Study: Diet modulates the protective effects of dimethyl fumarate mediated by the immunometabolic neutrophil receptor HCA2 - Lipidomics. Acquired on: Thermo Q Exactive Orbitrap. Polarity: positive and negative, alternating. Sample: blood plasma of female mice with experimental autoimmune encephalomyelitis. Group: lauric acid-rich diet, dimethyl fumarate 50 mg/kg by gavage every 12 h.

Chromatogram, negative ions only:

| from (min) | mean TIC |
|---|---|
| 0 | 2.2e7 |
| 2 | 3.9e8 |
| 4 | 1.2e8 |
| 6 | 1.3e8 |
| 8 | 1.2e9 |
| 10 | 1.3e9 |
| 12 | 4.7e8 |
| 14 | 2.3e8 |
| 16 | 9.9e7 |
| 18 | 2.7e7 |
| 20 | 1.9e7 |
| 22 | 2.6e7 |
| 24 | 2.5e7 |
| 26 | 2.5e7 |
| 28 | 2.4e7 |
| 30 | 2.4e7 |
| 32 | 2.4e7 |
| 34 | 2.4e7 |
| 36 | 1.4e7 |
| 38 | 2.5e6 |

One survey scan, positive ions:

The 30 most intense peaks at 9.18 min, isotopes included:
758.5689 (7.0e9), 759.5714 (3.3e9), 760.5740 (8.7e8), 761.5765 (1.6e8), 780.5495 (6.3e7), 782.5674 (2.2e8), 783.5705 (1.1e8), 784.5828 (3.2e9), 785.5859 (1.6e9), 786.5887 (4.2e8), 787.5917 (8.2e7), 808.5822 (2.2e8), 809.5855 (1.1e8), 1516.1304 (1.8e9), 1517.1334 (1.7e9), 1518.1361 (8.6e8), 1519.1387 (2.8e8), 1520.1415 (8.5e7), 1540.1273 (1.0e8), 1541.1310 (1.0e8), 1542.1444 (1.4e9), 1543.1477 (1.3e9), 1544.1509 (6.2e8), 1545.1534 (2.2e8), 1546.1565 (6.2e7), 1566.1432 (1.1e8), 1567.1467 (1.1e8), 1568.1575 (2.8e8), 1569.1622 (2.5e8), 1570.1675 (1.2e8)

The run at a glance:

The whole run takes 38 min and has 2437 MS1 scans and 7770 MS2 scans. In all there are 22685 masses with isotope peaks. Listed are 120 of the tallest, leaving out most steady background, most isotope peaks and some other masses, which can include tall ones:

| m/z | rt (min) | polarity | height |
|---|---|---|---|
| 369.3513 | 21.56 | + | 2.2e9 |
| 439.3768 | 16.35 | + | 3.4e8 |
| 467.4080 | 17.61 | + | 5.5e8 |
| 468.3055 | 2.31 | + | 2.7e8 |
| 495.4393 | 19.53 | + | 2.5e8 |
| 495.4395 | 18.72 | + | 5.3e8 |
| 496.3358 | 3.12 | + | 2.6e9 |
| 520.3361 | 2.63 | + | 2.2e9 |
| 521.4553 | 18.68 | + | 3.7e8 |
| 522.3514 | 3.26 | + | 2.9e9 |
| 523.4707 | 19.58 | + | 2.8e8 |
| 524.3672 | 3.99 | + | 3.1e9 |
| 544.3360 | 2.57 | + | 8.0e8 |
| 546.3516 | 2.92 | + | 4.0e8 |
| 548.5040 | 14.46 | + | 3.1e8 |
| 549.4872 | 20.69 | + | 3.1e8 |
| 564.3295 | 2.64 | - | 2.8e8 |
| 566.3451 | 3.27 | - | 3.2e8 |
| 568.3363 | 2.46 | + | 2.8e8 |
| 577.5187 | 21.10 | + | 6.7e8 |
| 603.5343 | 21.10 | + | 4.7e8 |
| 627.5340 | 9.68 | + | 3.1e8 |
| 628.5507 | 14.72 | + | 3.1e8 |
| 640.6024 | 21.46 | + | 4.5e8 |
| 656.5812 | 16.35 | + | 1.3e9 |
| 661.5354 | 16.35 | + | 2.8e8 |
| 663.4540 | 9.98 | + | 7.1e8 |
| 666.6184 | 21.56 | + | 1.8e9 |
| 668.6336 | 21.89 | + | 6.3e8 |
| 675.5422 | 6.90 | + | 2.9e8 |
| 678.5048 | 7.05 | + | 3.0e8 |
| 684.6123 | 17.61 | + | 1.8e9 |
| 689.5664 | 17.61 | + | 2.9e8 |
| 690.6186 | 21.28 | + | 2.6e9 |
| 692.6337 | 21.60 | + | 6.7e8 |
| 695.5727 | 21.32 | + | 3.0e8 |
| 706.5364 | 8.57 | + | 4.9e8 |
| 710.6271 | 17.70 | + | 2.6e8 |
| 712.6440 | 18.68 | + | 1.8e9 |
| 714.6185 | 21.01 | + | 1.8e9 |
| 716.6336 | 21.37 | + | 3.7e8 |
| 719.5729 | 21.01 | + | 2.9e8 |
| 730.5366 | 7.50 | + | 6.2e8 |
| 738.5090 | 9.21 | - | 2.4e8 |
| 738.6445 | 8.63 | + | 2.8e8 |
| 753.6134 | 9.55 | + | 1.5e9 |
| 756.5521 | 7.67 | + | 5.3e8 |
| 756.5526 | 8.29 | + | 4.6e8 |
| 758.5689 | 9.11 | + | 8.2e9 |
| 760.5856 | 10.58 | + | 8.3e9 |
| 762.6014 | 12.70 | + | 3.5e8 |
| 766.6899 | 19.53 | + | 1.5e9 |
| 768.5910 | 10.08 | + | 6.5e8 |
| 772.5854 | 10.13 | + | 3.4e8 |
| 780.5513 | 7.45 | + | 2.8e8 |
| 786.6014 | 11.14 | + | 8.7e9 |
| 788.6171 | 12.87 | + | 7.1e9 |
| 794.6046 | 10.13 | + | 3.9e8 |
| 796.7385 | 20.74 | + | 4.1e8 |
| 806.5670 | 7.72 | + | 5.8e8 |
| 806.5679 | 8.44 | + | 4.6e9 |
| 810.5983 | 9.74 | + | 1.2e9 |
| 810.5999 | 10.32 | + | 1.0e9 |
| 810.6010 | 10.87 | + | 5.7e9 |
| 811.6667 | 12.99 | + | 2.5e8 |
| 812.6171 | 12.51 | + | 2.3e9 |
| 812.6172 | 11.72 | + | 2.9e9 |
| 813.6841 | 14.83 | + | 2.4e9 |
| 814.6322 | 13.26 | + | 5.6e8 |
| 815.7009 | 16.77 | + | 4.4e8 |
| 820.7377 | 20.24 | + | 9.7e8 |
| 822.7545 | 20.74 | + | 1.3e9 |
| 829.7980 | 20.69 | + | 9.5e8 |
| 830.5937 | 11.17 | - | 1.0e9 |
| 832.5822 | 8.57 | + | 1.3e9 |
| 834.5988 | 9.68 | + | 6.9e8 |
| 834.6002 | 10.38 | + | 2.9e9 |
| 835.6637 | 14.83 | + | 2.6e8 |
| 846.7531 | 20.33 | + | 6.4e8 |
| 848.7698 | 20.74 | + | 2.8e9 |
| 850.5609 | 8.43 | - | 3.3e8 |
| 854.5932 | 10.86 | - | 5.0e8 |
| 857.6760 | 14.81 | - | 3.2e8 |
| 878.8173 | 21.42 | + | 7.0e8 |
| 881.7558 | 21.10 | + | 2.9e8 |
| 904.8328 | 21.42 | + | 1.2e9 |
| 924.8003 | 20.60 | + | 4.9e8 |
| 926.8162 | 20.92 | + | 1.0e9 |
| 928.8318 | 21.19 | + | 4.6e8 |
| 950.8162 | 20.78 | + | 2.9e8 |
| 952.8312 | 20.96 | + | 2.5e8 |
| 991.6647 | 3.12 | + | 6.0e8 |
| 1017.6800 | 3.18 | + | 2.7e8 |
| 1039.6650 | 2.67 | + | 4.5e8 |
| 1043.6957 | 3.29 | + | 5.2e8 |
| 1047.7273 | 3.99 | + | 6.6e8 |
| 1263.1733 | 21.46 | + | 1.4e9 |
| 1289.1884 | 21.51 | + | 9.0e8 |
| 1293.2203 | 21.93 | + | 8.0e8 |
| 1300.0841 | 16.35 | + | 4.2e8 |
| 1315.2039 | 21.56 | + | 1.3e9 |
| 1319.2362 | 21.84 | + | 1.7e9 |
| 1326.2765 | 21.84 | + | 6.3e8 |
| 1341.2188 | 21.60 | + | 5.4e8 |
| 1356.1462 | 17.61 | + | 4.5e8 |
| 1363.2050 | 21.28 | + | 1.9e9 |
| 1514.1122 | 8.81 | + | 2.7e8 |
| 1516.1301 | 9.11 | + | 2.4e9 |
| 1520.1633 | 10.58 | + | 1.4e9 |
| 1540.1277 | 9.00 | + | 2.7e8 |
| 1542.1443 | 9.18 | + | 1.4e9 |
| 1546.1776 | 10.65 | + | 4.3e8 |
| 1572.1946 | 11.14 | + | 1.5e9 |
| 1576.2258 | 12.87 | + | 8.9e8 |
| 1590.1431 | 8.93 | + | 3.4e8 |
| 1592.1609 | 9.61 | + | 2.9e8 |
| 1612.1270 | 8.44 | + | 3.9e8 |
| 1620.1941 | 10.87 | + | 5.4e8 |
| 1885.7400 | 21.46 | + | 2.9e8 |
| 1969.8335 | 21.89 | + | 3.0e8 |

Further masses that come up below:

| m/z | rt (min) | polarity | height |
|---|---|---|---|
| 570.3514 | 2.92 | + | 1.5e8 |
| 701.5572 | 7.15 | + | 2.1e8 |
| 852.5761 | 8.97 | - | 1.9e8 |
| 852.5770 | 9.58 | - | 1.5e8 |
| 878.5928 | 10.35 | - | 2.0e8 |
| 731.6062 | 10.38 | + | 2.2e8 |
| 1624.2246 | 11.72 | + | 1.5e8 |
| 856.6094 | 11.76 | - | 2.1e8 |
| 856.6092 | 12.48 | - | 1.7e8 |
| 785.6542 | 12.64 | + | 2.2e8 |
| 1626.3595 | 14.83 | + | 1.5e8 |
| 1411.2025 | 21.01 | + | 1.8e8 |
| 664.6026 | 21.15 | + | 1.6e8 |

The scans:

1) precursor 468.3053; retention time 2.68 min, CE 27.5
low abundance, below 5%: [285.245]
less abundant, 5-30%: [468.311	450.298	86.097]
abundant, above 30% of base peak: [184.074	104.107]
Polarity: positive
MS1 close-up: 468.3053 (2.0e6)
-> [M]+ of LPC 14:0, C22H47NO7P; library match, given at the level the spectrum supports. The spectrum gives chain length, not branching or attachment site. Class: lysophosphatidylcholine.
Peak assignments:
86.097: C5H12N+
104.107: C5H14NO+
184.074: C5H15NO4P+
285.245: C17H33O3+
450.298: C22H45NO6P+ (H2O lost)
468.311: C22H47NO7P+ (precursor)

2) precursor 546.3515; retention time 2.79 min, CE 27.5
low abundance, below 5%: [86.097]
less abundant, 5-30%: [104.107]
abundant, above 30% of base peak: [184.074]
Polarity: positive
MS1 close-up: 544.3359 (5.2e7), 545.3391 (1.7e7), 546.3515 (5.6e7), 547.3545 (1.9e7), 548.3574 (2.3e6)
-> Probably LPC 20:3, C28H52NO7P, as [M+H]+. Confidence 0.72.
Peak assignments:
104.107: C5H14NO+
184.074: C5H15NO4P+

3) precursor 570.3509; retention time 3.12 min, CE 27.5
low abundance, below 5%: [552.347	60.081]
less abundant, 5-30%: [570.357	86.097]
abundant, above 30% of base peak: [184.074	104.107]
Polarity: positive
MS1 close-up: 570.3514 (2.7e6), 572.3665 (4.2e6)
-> Probably LPC 22:5, C30H52NO7P, as [M+H]+. A better scan would help confirm this. Confidence 0.84.
Peak assignments:
86.097: C5H12N+
104.107: C5H14NO+
184.074: C5H15NO4P+
552.347: C30H51NO6P+ (H2O lost)
570.357: C30H53NO7P+ (precursor)

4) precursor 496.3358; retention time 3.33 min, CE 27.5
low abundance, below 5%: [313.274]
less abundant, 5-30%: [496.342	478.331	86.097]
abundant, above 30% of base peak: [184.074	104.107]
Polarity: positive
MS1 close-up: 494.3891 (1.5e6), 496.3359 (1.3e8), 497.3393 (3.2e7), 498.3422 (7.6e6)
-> C24H50NO7P, seen as [M+H]+: LPC 16:0. Compound class: lysophosphatidylcholine.
Peak assignments:
86.097: C5H12N+
104.107: C5H14NO+
184.074: C5H15NO4P+
313.274: C19H37O3+
478.331: C24H49NO6P+ (H2O lost)
496.342: C24H51NO7P+ (precursor)

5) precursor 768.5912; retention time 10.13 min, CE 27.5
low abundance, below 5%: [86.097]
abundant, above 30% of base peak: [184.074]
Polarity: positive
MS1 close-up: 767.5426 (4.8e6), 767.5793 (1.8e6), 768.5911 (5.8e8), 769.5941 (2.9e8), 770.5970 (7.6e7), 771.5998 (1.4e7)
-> [M+H]+ of PC O-36:4, C44H82NO7P. Confidence 0.93.
Peak assignments:
184.074: C5H15NO4P+

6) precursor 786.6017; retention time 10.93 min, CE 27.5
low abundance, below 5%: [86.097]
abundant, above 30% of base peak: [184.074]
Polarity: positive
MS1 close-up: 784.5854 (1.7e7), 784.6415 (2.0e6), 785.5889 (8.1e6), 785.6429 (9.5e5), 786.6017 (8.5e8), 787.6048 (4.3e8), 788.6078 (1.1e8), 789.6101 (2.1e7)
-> Lipid: PC 36:2 (C44H84NO8P, [M+H]+).
Peak assignments:
184.074: C5H15NO4P+

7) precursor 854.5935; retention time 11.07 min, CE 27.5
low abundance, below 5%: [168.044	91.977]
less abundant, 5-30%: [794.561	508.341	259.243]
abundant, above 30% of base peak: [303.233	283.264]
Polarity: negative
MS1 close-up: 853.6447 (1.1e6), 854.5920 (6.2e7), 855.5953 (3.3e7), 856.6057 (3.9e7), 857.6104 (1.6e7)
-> [M+HCOO]- of PC 38:4, C46H84NO8P. Confidence 0.98.
Peak assignments:
168.044: C4H11NO4P-
259.243: C19H31-
283.264: C18H35O2-
303.233: C20H31O2-
508.341: C25H51NO7P-

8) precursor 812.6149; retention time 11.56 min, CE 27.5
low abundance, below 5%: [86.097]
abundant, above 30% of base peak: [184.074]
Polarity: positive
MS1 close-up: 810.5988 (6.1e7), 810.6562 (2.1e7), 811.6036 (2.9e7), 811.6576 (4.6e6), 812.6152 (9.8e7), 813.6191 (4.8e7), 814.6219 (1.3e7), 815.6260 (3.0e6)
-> [M+H]+ of PC 38:3, C46H86NO8P. Confidence 0.96.
Peak assignments:
184.074: C5H15NO4P+

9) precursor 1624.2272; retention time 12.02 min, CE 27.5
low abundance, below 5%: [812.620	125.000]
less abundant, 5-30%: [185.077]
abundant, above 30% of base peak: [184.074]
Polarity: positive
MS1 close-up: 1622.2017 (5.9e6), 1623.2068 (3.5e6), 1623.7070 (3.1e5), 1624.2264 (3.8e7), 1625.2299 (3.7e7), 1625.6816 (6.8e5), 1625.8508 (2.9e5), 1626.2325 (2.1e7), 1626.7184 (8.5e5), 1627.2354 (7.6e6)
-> This mass peaks at the same time as that of scan 8, and the two masses fit one molecule, C46H86NO8P, as [M+H]+ there and [2M+H]+ here. Probably PC 38:3, C46H86NO8P, as [2M+H]+. This ion alone may not settle the call. Confidence 0.87.
Peak assignments:
184.074: C5H15NO4P+

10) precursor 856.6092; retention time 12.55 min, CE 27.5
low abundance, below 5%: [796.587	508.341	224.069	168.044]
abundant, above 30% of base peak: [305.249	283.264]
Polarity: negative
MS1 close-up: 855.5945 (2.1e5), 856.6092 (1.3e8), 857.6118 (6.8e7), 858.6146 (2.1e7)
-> Fragments are those of a phosphatidylcholine. Mass fits PC 18:0_20:3, C46H86NO8P, as [M+HCOO]-.
Peak assignments:
283.264: C18H35O2-
305.249: C20H33O2-
508.341: C25H51NO7P-
796.587: C45H83NO8P- (C2H4O2 lost)

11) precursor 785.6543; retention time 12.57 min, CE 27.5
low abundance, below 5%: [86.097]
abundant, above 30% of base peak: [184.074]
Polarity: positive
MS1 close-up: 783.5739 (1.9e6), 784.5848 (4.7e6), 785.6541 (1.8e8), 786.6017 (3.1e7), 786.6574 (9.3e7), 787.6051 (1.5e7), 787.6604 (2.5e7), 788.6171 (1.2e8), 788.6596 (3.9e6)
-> [M+H]+ of SM 40:2;O2, C45H89N2O6P. Confidence 0.96.
Peak assignments:
184.074: C5H15NO4P+

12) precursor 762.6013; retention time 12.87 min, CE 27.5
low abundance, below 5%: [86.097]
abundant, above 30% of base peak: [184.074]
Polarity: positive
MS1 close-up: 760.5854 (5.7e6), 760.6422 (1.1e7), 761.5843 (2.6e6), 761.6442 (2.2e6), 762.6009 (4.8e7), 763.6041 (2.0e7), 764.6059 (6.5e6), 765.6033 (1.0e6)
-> [M+H]+ of PC 34:0, C42H84NO8P. Confidence 0.93.
Peak assignments:
184.074: C5H15NO4P+

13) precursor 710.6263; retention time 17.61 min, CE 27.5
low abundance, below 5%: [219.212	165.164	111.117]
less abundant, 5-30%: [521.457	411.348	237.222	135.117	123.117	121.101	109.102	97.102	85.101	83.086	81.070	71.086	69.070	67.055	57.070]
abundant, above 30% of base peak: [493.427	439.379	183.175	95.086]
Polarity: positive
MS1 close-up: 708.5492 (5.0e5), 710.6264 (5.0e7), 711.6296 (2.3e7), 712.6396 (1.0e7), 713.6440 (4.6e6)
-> triacylglycerol; TG 40:1; C43H80O6; [M+NH4]+.
Peak assignments:
57.070: C4H9+
67.055: C5H7+
69.070: C5H9+
71.086: C5H11+
81.070: C6H9+
83.086: C6H11+
85.101: C6H13+
95.086: C7H11+
97.102: C7H13+
109.102: C8H13+
111.117: C8H15+
121.101: C9H13+
123.117: C9H15+
135.117: C10H15+
165.164: C12H21+
183.175: C12H23O+
237.222: C16H29O+
411.348: C25H47O4+
439.379: C27H51O4+
493.427: C31H57O4+
521.457: C33H61O4+

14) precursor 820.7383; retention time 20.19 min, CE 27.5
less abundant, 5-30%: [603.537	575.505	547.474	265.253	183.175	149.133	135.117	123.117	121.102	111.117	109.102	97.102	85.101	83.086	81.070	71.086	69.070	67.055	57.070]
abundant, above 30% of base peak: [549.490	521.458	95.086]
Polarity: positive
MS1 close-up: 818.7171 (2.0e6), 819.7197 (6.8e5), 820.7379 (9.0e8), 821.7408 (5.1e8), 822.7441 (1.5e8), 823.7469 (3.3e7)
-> Lipid: TG 48:2 (C51H94O6, [M+NH4]+).
Peak assignments:
57.070: C4H9+
67.055: C5H7+
69.070: C5H9+
71.086: C5H11+
81.070: C6H9+
83.086: C6H11+
85.101: C6H13+
95.086: C7H11+
97.102: C7H13+
109.102: C8H13+
111.117: C8H15+
121.102: C9H13+
123.117: C9H15+
135.117: C10H15+
149.133: C11H17+
183.175: C12H23O+
265.253: C18H33O+
521.458: C33H61O4+
547.474: C35H63O4+
549.490: C35H65O4+
575.505: C37H67O4+
603.537: C39H71O4+

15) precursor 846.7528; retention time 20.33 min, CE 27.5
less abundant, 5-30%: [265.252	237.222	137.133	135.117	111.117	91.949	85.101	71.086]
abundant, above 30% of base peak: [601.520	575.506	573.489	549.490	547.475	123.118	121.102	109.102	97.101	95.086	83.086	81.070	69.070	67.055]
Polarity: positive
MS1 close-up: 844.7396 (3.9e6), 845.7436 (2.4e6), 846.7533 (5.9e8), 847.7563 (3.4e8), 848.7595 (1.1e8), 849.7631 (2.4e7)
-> triacylglycerol; TG 50:3; C53H96O6; [M+NH4]+.
Peak assignments:
67.055: C5H7+
69.070: C5H9+
71.086: C5H11+
81.070: C6H9+
83.086: C6H11+
85.101: C6H13+
95.086: C7H11+
97.101: C7H13+
109.102: C8H13+
111.117: C8H15+
121.102: C9H13+
123.118: C9H15+
135.117: C10H15+
137.133: C10H17+
237.222: C16H29O+
265.252: C18H33O+
547.475: C35H63O4+
549.490: C35H65O4+
573.489: C37H65O4+
575.506: C37H67O4+
601.520: C39H69O4+

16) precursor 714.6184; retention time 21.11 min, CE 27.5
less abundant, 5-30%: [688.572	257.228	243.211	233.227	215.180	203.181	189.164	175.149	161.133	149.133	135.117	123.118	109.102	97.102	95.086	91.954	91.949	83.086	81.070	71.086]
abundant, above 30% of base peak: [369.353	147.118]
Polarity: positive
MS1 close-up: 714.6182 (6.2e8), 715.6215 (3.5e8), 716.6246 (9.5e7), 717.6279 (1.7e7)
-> Lipid: CE 22:6 (C49H76O2, [M+NH4]+).
Peak assignments:
71.086: C5H11+
81.070: C6H9+
83.086: C6H11+
95.086: C7H11+
97.102: C7H13+
109.102: C8H13+
123.118: C9H15+
135.117: C10H15+
147.118: C11H15+
149.133: C11H17+
161.133: C12H17+
175.149: C13H19+
189.164: C14H21+
203.181: C15H23+
215.180: C16H23+
233.227: C17H29+
243.211: C18H27+
257.228: C19H29+
369.353: C27H45+

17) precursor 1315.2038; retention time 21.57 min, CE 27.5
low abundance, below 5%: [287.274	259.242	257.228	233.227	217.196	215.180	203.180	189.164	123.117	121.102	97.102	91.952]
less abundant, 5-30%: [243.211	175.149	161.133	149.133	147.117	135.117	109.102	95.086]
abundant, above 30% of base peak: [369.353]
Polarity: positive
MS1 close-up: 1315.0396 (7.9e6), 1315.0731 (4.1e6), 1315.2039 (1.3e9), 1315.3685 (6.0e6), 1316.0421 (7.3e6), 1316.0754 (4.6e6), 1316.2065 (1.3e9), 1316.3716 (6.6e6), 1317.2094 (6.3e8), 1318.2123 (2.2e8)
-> [2M+NH4]+ of CE 18:2, C45H76O2. This ion alone may not settle the call. Confidence 0.91.
Peak assignments:
95.086: C7H11+
109.102: C8H13+
135.117: C10H15+
147.117: C11H15+
149.133: C11H17+
161.133: C12H17+
175.149: C13H19+
189.164: C14H21+
203.180: C15H23+
233.227: C17H29+
243.211: C18H27+
257.228: C19H29+
259.242: C19H31+
287.274: C21H35+
369.353: C27H45+

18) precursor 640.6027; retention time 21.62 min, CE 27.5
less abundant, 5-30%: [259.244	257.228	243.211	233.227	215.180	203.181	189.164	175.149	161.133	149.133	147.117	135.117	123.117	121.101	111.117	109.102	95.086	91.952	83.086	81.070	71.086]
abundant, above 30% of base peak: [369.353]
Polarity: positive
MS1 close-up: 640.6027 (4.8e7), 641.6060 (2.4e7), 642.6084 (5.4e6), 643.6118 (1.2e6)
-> Level 3: CE 16:1 | C43H74O2 | [M+NH4]+. The chain is known only by its carbons and double bonds.
Peak assignments:
71.086: C5H11+
81.070: C6H9+
83.086: C6H11+
95.086: C7H11+
109.102: C8H13+
111.117: C8H15+
121.101: C9H13+
123.117: C9H15+
135.117: C10H15+
147.117: C11H15+
149.133: C11H17+
161.133: C12H17+
175.149: C13H19+
189.164: C14H21+
203.181: C15H23+
215.180: C16H23+
233.227: C17H29+
243.211: C18H27+
257.228: C19H29+
259.244: C19H31+
369.353: C27H45+

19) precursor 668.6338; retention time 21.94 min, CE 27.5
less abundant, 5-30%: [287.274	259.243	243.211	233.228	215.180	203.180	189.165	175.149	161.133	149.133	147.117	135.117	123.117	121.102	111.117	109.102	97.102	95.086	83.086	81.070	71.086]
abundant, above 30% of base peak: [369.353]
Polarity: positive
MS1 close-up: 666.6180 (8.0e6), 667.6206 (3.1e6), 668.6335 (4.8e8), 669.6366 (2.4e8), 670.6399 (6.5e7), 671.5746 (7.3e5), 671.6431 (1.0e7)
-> Lipid: CE 18:1 (C45H78O2, [M+NH4]+).
Peak assignments:
71.086: C5H11+
81.070: C6H9+
83.086: C6H11+
95.086: C7H11+
97.102: C7H13+
109.102: C8H13+
111.117: C8H15+
121.102: C9H13+
123.117: C9H15+
135.117: C10H15+
147.117: C11H15+
149.133: C11H17+
161.133: C12H17+
175.149: C13H19+
189.165: C14H21+
203.180: C15H23+
215.180: C16H23+
233.228: C17H29+
243.211: C18H27+
259.243: C19H31+
287.274: C21H35+
369.353: C27H45+

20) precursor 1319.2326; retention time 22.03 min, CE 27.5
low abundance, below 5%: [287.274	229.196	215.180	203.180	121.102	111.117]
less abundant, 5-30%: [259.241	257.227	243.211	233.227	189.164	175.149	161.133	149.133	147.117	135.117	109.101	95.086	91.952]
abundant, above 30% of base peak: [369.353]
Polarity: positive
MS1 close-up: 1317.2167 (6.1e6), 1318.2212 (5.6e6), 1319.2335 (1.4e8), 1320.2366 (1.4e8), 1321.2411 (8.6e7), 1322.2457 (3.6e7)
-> Comes out with scan 19, and the two masses fit one molecule, C45H78O2, as [M+NH4]+ there and [2M+NH4]+ here. Probably CE 18:1, C45H78O2, as [2M+NH4]+. This ion alone may not settle the call. Confidence 0.75.
Peak assignments:
95.086: C7H11+
109.101: C8H13+
135.117: C10H15+
147.117: C11H15+
149.133: C11H17+
161.133: C12H17+
175.149: C13H19+
189.164: C14H21+
203.180: C15H23+
215.180: C16H23+
233.227: C17H29+
243.211: C18H27+
257.227: C19H29+
259.241: C19H31+
287.274: C21H35+
369.353: C27H45+

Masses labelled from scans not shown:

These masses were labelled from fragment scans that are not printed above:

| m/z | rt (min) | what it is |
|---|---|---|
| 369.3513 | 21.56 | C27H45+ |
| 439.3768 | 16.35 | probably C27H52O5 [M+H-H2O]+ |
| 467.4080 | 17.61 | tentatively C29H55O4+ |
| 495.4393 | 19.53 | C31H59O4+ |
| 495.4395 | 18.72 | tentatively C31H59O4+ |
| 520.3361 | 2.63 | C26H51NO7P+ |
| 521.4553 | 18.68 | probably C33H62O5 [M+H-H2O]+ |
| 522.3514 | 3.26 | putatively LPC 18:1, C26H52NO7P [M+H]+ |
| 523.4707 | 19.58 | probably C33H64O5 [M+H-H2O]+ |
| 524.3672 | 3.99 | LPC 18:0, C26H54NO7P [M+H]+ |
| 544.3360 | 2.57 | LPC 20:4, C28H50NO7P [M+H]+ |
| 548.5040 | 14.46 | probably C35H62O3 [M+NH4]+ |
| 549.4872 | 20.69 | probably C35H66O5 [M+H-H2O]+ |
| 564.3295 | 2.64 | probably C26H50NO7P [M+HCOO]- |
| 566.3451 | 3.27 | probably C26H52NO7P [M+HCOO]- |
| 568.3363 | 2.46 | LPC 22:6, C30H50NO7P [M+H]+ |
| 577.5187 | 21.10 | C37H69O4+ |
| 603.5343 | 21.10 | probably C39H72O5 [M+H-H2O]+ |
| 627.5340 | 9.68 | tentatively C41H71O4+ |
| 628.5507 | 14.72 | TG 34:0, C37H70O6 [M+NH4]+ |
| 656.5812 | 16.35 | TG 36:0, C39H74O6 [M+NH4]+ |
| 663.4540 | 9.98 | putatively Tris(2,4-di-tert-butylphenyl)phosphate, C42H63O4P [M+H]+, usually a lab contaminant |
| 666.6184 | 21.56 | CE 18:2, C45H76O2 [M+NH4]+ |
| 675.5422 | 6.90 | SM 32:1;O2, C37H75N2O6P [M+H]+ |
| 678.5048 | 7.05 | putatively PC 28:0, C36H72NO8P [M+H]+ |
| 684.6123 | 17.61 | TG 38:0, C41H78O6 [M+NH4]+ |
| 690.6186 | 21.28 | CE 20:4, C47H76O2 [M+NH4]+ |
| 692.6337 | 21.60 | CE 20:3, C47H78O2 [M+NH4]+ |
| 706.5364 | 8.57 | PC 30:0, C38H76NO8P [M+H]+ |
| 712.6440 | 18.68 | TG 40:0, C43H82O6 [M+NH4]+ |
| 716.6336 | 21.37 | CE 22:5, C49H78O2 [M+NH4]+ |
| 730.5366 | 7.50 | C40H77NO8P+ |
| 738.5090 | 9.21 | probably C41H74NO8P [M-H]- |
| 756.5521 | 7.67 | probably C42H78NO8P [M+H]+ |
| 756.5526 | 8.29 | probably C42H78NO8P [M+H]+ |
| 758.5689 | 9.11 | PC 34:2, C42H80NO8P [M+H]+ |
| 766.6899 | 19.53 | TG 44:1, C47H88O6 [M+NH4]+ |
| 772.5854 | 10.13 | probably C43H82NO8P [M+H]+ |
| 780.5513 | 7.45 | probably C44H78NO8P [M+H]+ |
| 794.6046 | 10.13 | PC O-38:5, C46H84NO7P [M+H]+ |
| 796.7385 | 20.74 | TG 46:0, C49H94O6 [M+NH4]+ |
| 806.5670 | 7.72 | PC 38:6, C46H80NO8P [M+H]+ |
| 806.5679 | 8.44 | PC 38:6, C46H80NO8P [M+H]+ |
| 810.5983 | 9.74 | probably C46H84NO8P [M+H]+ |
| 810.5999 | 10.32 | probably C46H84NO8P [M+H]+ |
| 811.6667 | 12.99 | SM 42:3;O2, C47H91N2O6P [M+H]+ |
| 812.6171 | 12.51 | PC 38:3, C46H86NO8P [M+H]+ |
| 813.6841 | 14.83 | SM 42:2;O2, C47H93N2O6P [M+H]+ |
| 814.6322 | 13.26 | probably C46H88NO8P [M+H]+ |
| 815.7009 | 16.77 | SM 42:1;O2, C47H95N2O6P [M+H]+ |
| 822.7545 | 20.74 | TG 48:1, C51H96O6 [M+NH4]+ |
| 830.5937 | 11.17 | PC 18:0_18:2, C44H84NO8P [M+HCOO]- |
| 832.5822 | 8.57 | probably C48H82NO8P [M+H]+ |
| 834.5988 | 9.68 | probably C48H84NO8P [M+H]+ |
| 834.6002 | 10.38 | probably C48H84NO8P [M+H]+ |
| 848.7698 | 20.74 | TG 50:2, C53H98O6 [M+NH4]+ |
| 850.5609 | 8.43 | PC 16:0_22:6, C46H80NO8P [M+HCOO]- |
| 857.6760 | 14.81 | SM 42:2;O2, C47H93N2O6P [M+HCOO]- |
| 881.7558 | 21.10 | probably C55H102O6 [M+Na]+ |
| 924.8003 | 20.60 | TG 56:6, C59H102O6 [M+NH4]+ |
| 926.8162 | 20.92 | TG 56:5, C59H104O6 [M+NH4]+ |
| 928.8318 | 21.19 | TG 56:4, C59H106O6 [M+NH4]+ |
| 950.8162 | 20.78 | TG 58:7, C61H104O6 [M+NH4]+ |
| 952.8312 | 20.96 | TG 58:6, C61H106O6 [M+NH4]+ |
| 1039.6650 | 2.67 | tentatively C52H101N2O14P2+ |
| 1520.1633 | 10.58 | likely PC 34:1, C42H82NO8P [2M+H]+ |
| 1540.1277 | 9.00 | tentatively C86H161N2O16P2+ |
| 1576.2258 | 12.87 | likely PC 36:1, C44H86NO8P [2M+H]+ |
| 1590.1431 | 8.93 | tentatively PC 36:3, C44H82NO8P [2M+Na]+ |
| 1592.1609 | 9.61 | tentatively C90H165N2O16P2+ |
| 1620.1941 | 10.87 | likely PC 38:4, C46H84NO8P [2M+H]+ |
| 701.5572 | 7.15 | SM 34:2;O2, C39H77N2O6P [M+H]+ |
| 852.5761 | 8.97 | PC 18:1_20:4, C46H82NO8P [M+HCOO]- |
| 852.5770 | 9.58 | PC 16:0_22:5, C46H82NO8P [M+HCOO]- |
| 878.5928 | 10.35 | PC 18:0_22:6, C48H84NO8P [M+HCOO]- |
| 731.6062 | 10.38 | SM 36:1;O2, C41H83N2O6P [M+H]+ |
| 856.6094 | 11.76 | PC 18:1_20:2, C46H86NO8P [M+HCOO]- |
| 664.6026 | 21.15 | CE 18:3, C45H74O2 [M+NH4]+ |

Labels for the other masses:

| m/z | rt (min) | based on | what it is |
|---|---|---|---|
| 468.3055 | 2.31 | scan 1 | putatively LPC 14:0, C22H47NO7P [M]+ |
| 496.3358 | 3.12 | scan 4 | putatively LPC 16:0, C24H50NO7P [M+H]+ |
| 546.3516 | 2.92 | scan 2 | likely LPC 20:3, C28H52NO7P [M+H]+ |
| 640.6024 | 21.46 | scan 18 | CE 16:1, C43H74O2 [M+NH4]+ |
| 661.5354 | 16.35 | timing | probably [M+Na]+ of the molecule that gives 656.5812 (TG 36:0) |
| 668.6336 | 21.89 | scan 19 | CE 18:1, C45H78O2 [M+NH4]+ |
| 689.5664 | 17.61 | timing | probably [M+Na]+ of the molecule that gives 684.6123 (TG 38:0) |
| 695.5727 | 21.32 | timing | probably [M+Na]+ of the molecule that gives 690.6186 (CE 20:4) |
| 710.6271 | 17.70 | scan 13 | TG 40:1, C43H80O6 [M+NH4]+ |
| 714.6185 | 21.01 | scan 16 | CE 22:6, C49H76O2 [M+NH4]+ |
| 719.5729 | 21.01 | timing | probably [M+Na]+ of the molecule that gives 714.6185 (CE 22:6) |
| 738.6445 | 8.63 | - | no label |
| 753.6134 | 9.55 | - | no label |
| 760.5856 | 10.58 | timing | probably [M+H]+ of the molecule that gives 1520.1633 (likely PC 34:1) |
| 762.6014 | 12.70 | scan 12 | PC 34:0, C42H84NO8P [M+H]+ |
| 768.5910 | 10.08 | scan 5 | PC O-36:4, C44H82NO7P [M+H]+ |
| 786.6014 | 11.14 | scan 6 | PC 36:2, C44H84NO8P [M+H]+ |
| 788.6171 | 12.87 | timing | probably [M+H]+ of the molecule that gives 1576.2258 (likely PC 36:1) |
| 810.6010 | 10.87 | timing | probably [M+H]+ of the molecule that gives 1620.1941 (likely PC 38:4) |
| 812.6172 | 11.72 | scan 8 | PC 38:3, C46H86NO8P [M+H]+ |
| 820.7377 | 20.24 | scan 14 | TG 48:2, C51H94O6 [M+NH4]+ |
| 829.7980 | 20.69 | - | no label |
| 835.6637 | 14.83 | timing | probably [M+Na]+ of the molecule that gives 813.6841 (SM 42:2;O2) |
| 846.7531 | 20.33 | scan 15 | TG 50:3, C53H96O6 [M+NH4]+ |
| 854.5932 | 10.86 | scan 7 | PC 38:4, C46H84NO8P [M+HCOO]- |
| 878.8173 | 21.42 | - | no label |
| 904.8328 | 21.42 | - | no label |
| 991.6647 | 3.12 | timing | probably [2M+H]+ of the molecule that gives 496.3358 (putatively LPC 16:0) |
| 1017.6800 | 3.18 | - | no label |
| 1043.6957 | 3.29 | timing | probably [2M+H]+ of the molecule that gives 522.3514 (putatively LPC 18:1) |
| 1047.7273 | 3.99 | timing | probably [2M+H]+ of the molecule that gives 524.3672 (LPC 18:0) |
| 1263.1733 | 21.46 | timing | probably [2M+NH4]+ of the molecule that gives 640.6024 (CE 16:1) |
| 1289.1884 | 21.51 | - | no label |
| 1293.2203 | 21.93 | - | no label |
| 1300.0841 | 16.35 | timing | probably [2M+Na]+ of the molecule that gives 656.5812 (TG 36:0) |
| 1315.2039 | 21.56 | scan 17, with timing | probably [2M+NH4]+ of the molecule that gives 666.6184 (CE 18:2) |
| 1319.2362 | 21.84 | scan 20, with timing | probably [2M+NH4]+ of the molecule that gives 668.6336 (CE 18:1) |
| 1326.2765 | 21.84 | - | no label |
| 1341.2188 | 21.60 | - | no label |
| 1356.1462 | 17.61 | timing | probably [2M+Na]+ of the molecule that gives 684.6123 (TG 38:0) |
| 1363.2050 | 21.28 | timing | probably [2M+NH4]+ of the molecule that gives 690.6186 (CE 20:4) |
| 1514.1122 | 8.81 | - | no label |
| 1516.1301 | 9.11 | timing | probably [2M+H]+ of the molecule that gives 758.5689 (PC 34:2) |
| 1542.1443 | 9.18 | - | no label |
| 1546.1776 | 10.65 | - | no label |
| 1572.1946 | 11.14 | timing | probably [2M+H]+ of the molecule that gives 786.6014 (PC 36:2) |
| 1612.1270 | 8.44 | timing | probably [2M+H]+ of the molecule that gives 806.5679 (PC 38:6) |
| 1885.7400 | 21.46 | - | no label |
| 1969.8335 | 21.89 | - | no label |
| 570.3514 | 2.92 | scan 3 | likely LPC 22:5, C30H52NO7P [M+H]+ |
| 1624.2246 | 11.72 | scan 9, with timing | probably [2M+H]+ of the molecule that gives 812.6172 (PC 38:3) |
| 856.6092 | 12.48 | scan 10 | PC 18:0_20:3, C46H86NO8P [M+HCOO]- |
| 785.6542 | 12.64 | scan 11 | SM 40:2;O2, C45H89N2O6P [M+H]+ |
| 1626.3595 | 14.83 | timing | probably [2M+H]+ of the molecule that gives 813.6841 (SM 42:2;O2) |
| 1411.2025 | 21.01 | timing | probably [2M+NH4]+ of the molecule that gives 714.6185 (CE 22:6) |

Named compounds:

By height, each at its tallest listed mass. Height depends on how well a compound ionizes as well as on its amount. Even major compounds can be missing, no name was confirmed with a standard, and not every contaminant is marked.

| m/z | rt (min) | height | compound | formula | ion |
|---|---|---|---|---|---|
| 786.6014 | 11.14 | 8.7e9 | PC 36:2 | C44H84NO8P | [M+H]+ |
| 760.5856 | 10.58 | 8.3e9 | likely PC 34:1 | C42H82NO8P | probably [M+H]+ |
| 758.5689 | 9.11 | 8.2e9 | PC 34:2 | C42H80NO8P | [M+H]+ |
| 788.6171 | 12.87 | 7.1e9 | likely PC 36:1 | C44H86NO8P | probably [M+H]+ |
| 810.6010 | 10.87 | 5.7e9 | likely PC 38:4 | C46H84NO8P | probably [M+H]+ |
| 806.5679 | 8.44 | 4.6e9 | PC 38:6 | C46H80NO8P | [M+H]+ |
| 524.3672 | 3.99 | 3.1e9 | LPC 18:0 | C26H54NO7P | [M+H]+ |
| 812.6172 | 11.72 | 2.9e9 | PC 38:3 | C46H86NO8P | [M+H]+ |
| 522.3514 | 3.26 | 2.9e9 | putatively LPC 18:1 | C26H52NO7P | [M+H]+ |
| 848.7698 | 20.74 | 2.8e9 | TG 50:2 | C53H98O6 | [M+NH4]+ |
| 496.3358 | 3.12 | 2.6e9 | putatively LPC 16:0 | C24H50NO7P | [M+H]+ |
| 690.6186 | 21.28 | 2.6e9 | CE 20:4 | C47H76O2 | [M+NH4]+ |
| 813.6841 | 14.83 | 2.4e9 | SM 42:2;O2 | C47H93N2O6P | [M+H]+ |
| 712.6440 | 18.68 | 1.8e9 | TG 40:0 | C43H82O6 | [M+NH4]+ |
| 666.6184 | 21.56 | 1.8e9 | CE 18:2 | C45H76O2 | [M+NH4]+ |
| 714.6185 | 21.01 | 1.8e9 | CE 22:6 | C49H76O2 | [M+NH4]+ |
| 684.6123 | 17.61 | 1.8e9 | TG 38:0 | C41H78O6 | [M+NH4]+ |
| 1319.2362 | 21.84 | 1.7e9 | CE 18:1 | C45H78O2 | probably [2M+NH4]+ |
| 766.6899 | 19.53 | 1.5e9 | TG 44:1 | C47H88O6 | [M+NH4]+ |
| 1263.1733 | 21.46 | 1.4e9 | CE 16:1 | C43H74O2 | probably [2M+NH4]+ |
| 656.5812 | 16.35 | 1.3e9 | TG 36:0 | C39H74O6 | [M+NH4]+ |
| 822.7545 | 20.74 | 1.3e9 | TG 48:1 | C51H96O6 | [M+NH4]+ |
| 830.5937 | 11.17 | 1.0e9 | PC 18:0_18:2 | C44H84NO8P | [M+HCOO]- |
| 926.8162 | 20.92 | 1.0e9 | TG 56:5 | C59H104O6 | [M+NH4]+ |
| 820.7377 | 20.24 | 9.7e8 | TG 48:2 | C51H94O6 | [M+NH4]+ |
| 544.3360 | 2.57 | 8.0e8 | LPC 20:4 | C28H50NO7P | [M+H]+ |
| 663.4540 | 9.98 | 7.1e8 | putatively Tris(2,4-di-tert-butylphenyl)phosphate, usually a lab contaminant | C42H63O4P | [M+H]+ |
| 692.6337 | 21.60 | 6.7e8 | CE 20:3 | C47H78O2 | [M+NH4]+ |
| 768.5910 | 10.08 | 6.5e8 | PC O-36:4 | C44H82NO7P | [M+H]+ |
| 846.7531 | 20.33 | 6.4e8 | TG 50:3 | C53H96O6 | [M+NH4]+ |
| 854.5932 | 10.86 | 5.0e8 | PC 38:4 | C46H84NO8P | [M+HCOO]- |
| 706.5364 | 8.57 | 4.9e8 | PC 30:0 | C38H76NO8P | [M+H]+ |
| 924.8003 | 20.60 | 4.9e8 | TG 56:6 | C59H102O6 | [M+NH4]+ |
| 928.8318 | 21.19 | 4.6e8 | TG 56:4 | C59H106O6 | [M+NH4]+ |
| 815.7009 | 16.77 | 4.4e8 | SM 42:1;O2 | C47H95N2O6P | [M+H]+ |
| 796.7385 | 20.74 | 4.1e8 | TG 46:0 | C49H94O6 | [M+NH4]+ |
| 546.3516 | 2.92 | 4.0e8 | likely LPC 20:3 | C28H52NO7P | [M+H]+ |
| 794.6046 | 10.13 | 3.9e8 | PC O-38:5 | C46H84NO7P | [M+H]+ |
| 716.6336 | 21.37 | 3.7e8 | CE 22:5 | C49H78O2 | [M+NH4]+ |
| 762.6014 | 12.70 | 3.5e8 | PC 34:0 | C42H84NO8P | [M+H]+ |
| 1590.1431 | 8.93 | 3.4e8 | tentatively PC 36:3 | C44H82NO8P | [2M+Na]+ |
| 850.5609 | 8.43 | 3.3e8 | PC 16:0_22:6 | C46H80NO8P | [M+HCOO]- |
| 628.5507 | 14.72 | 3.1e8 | TG 34:0 | C37H70O6 | [M+NH4]+ |
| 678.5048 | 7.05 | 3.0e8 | putatively PC 28:0 | C36H72NO8P | [M+H]+ |
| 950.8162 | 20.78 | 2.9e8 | TG 58:7 | C61H104O6 | [M+NH4]+ |
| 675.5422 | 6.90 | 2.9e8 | SM 32:1;O2 | C37H75N2O6P | [M+H]+ |
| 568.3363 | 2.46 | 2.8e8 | LPC 22:6 | C30H50NO7P | [M+H]+ |
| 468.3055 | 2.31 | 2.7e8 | putatively LPC 14:0 | C22H47NO7P | [M]+ |
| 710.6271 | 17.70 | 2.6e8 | TG 40:1 | C43H80O6 | [M+NH4]+ |
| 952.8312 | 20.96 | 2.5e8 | TG 58:6 | C61H106O6 | [M+NH4]+ |
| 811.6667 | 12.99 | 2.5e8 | SM 42:3;O2 | C47H91N2O6P | [M+H]+ |
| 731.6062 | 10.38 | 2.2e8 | SM 36:1;O2 | C41H83N2O6P | [M+H]+ |
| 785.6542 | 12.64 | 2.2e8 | SM 40:2;O2 | C45H89N2O6P | [M+H]+ |
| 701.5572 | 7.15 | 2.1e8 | SM 34:2;O2 | C39H77N2O6P | [M+H]+ |
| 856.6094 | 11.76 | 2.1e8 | PC 18:1_20:2 | C46H86NO8P | [M+HCOO]- |
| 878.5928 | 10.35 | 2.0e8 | PC 18:0_22:6 | C48H84NO8P | [M+HCOO]- |
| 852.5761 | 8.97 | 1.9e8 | PC 18:1_20:4 | C46H82NO8P | [M+HCOO]- |
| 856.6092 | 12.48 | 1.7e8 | PC 18:0_20:3 | C46H86NO8P | [M+HCOO]- |
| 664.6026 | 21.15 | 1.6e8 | CE 18:3 | C45H74O2 | [M+NH4]+ |
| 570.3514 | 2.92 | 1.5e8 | likely LPC 22:5 | C30H52NO7P | [M+H]+ |
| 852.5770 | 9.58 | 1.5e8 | PC 16:0_22:5 | C46H82NO8P | [M+HCOO]- |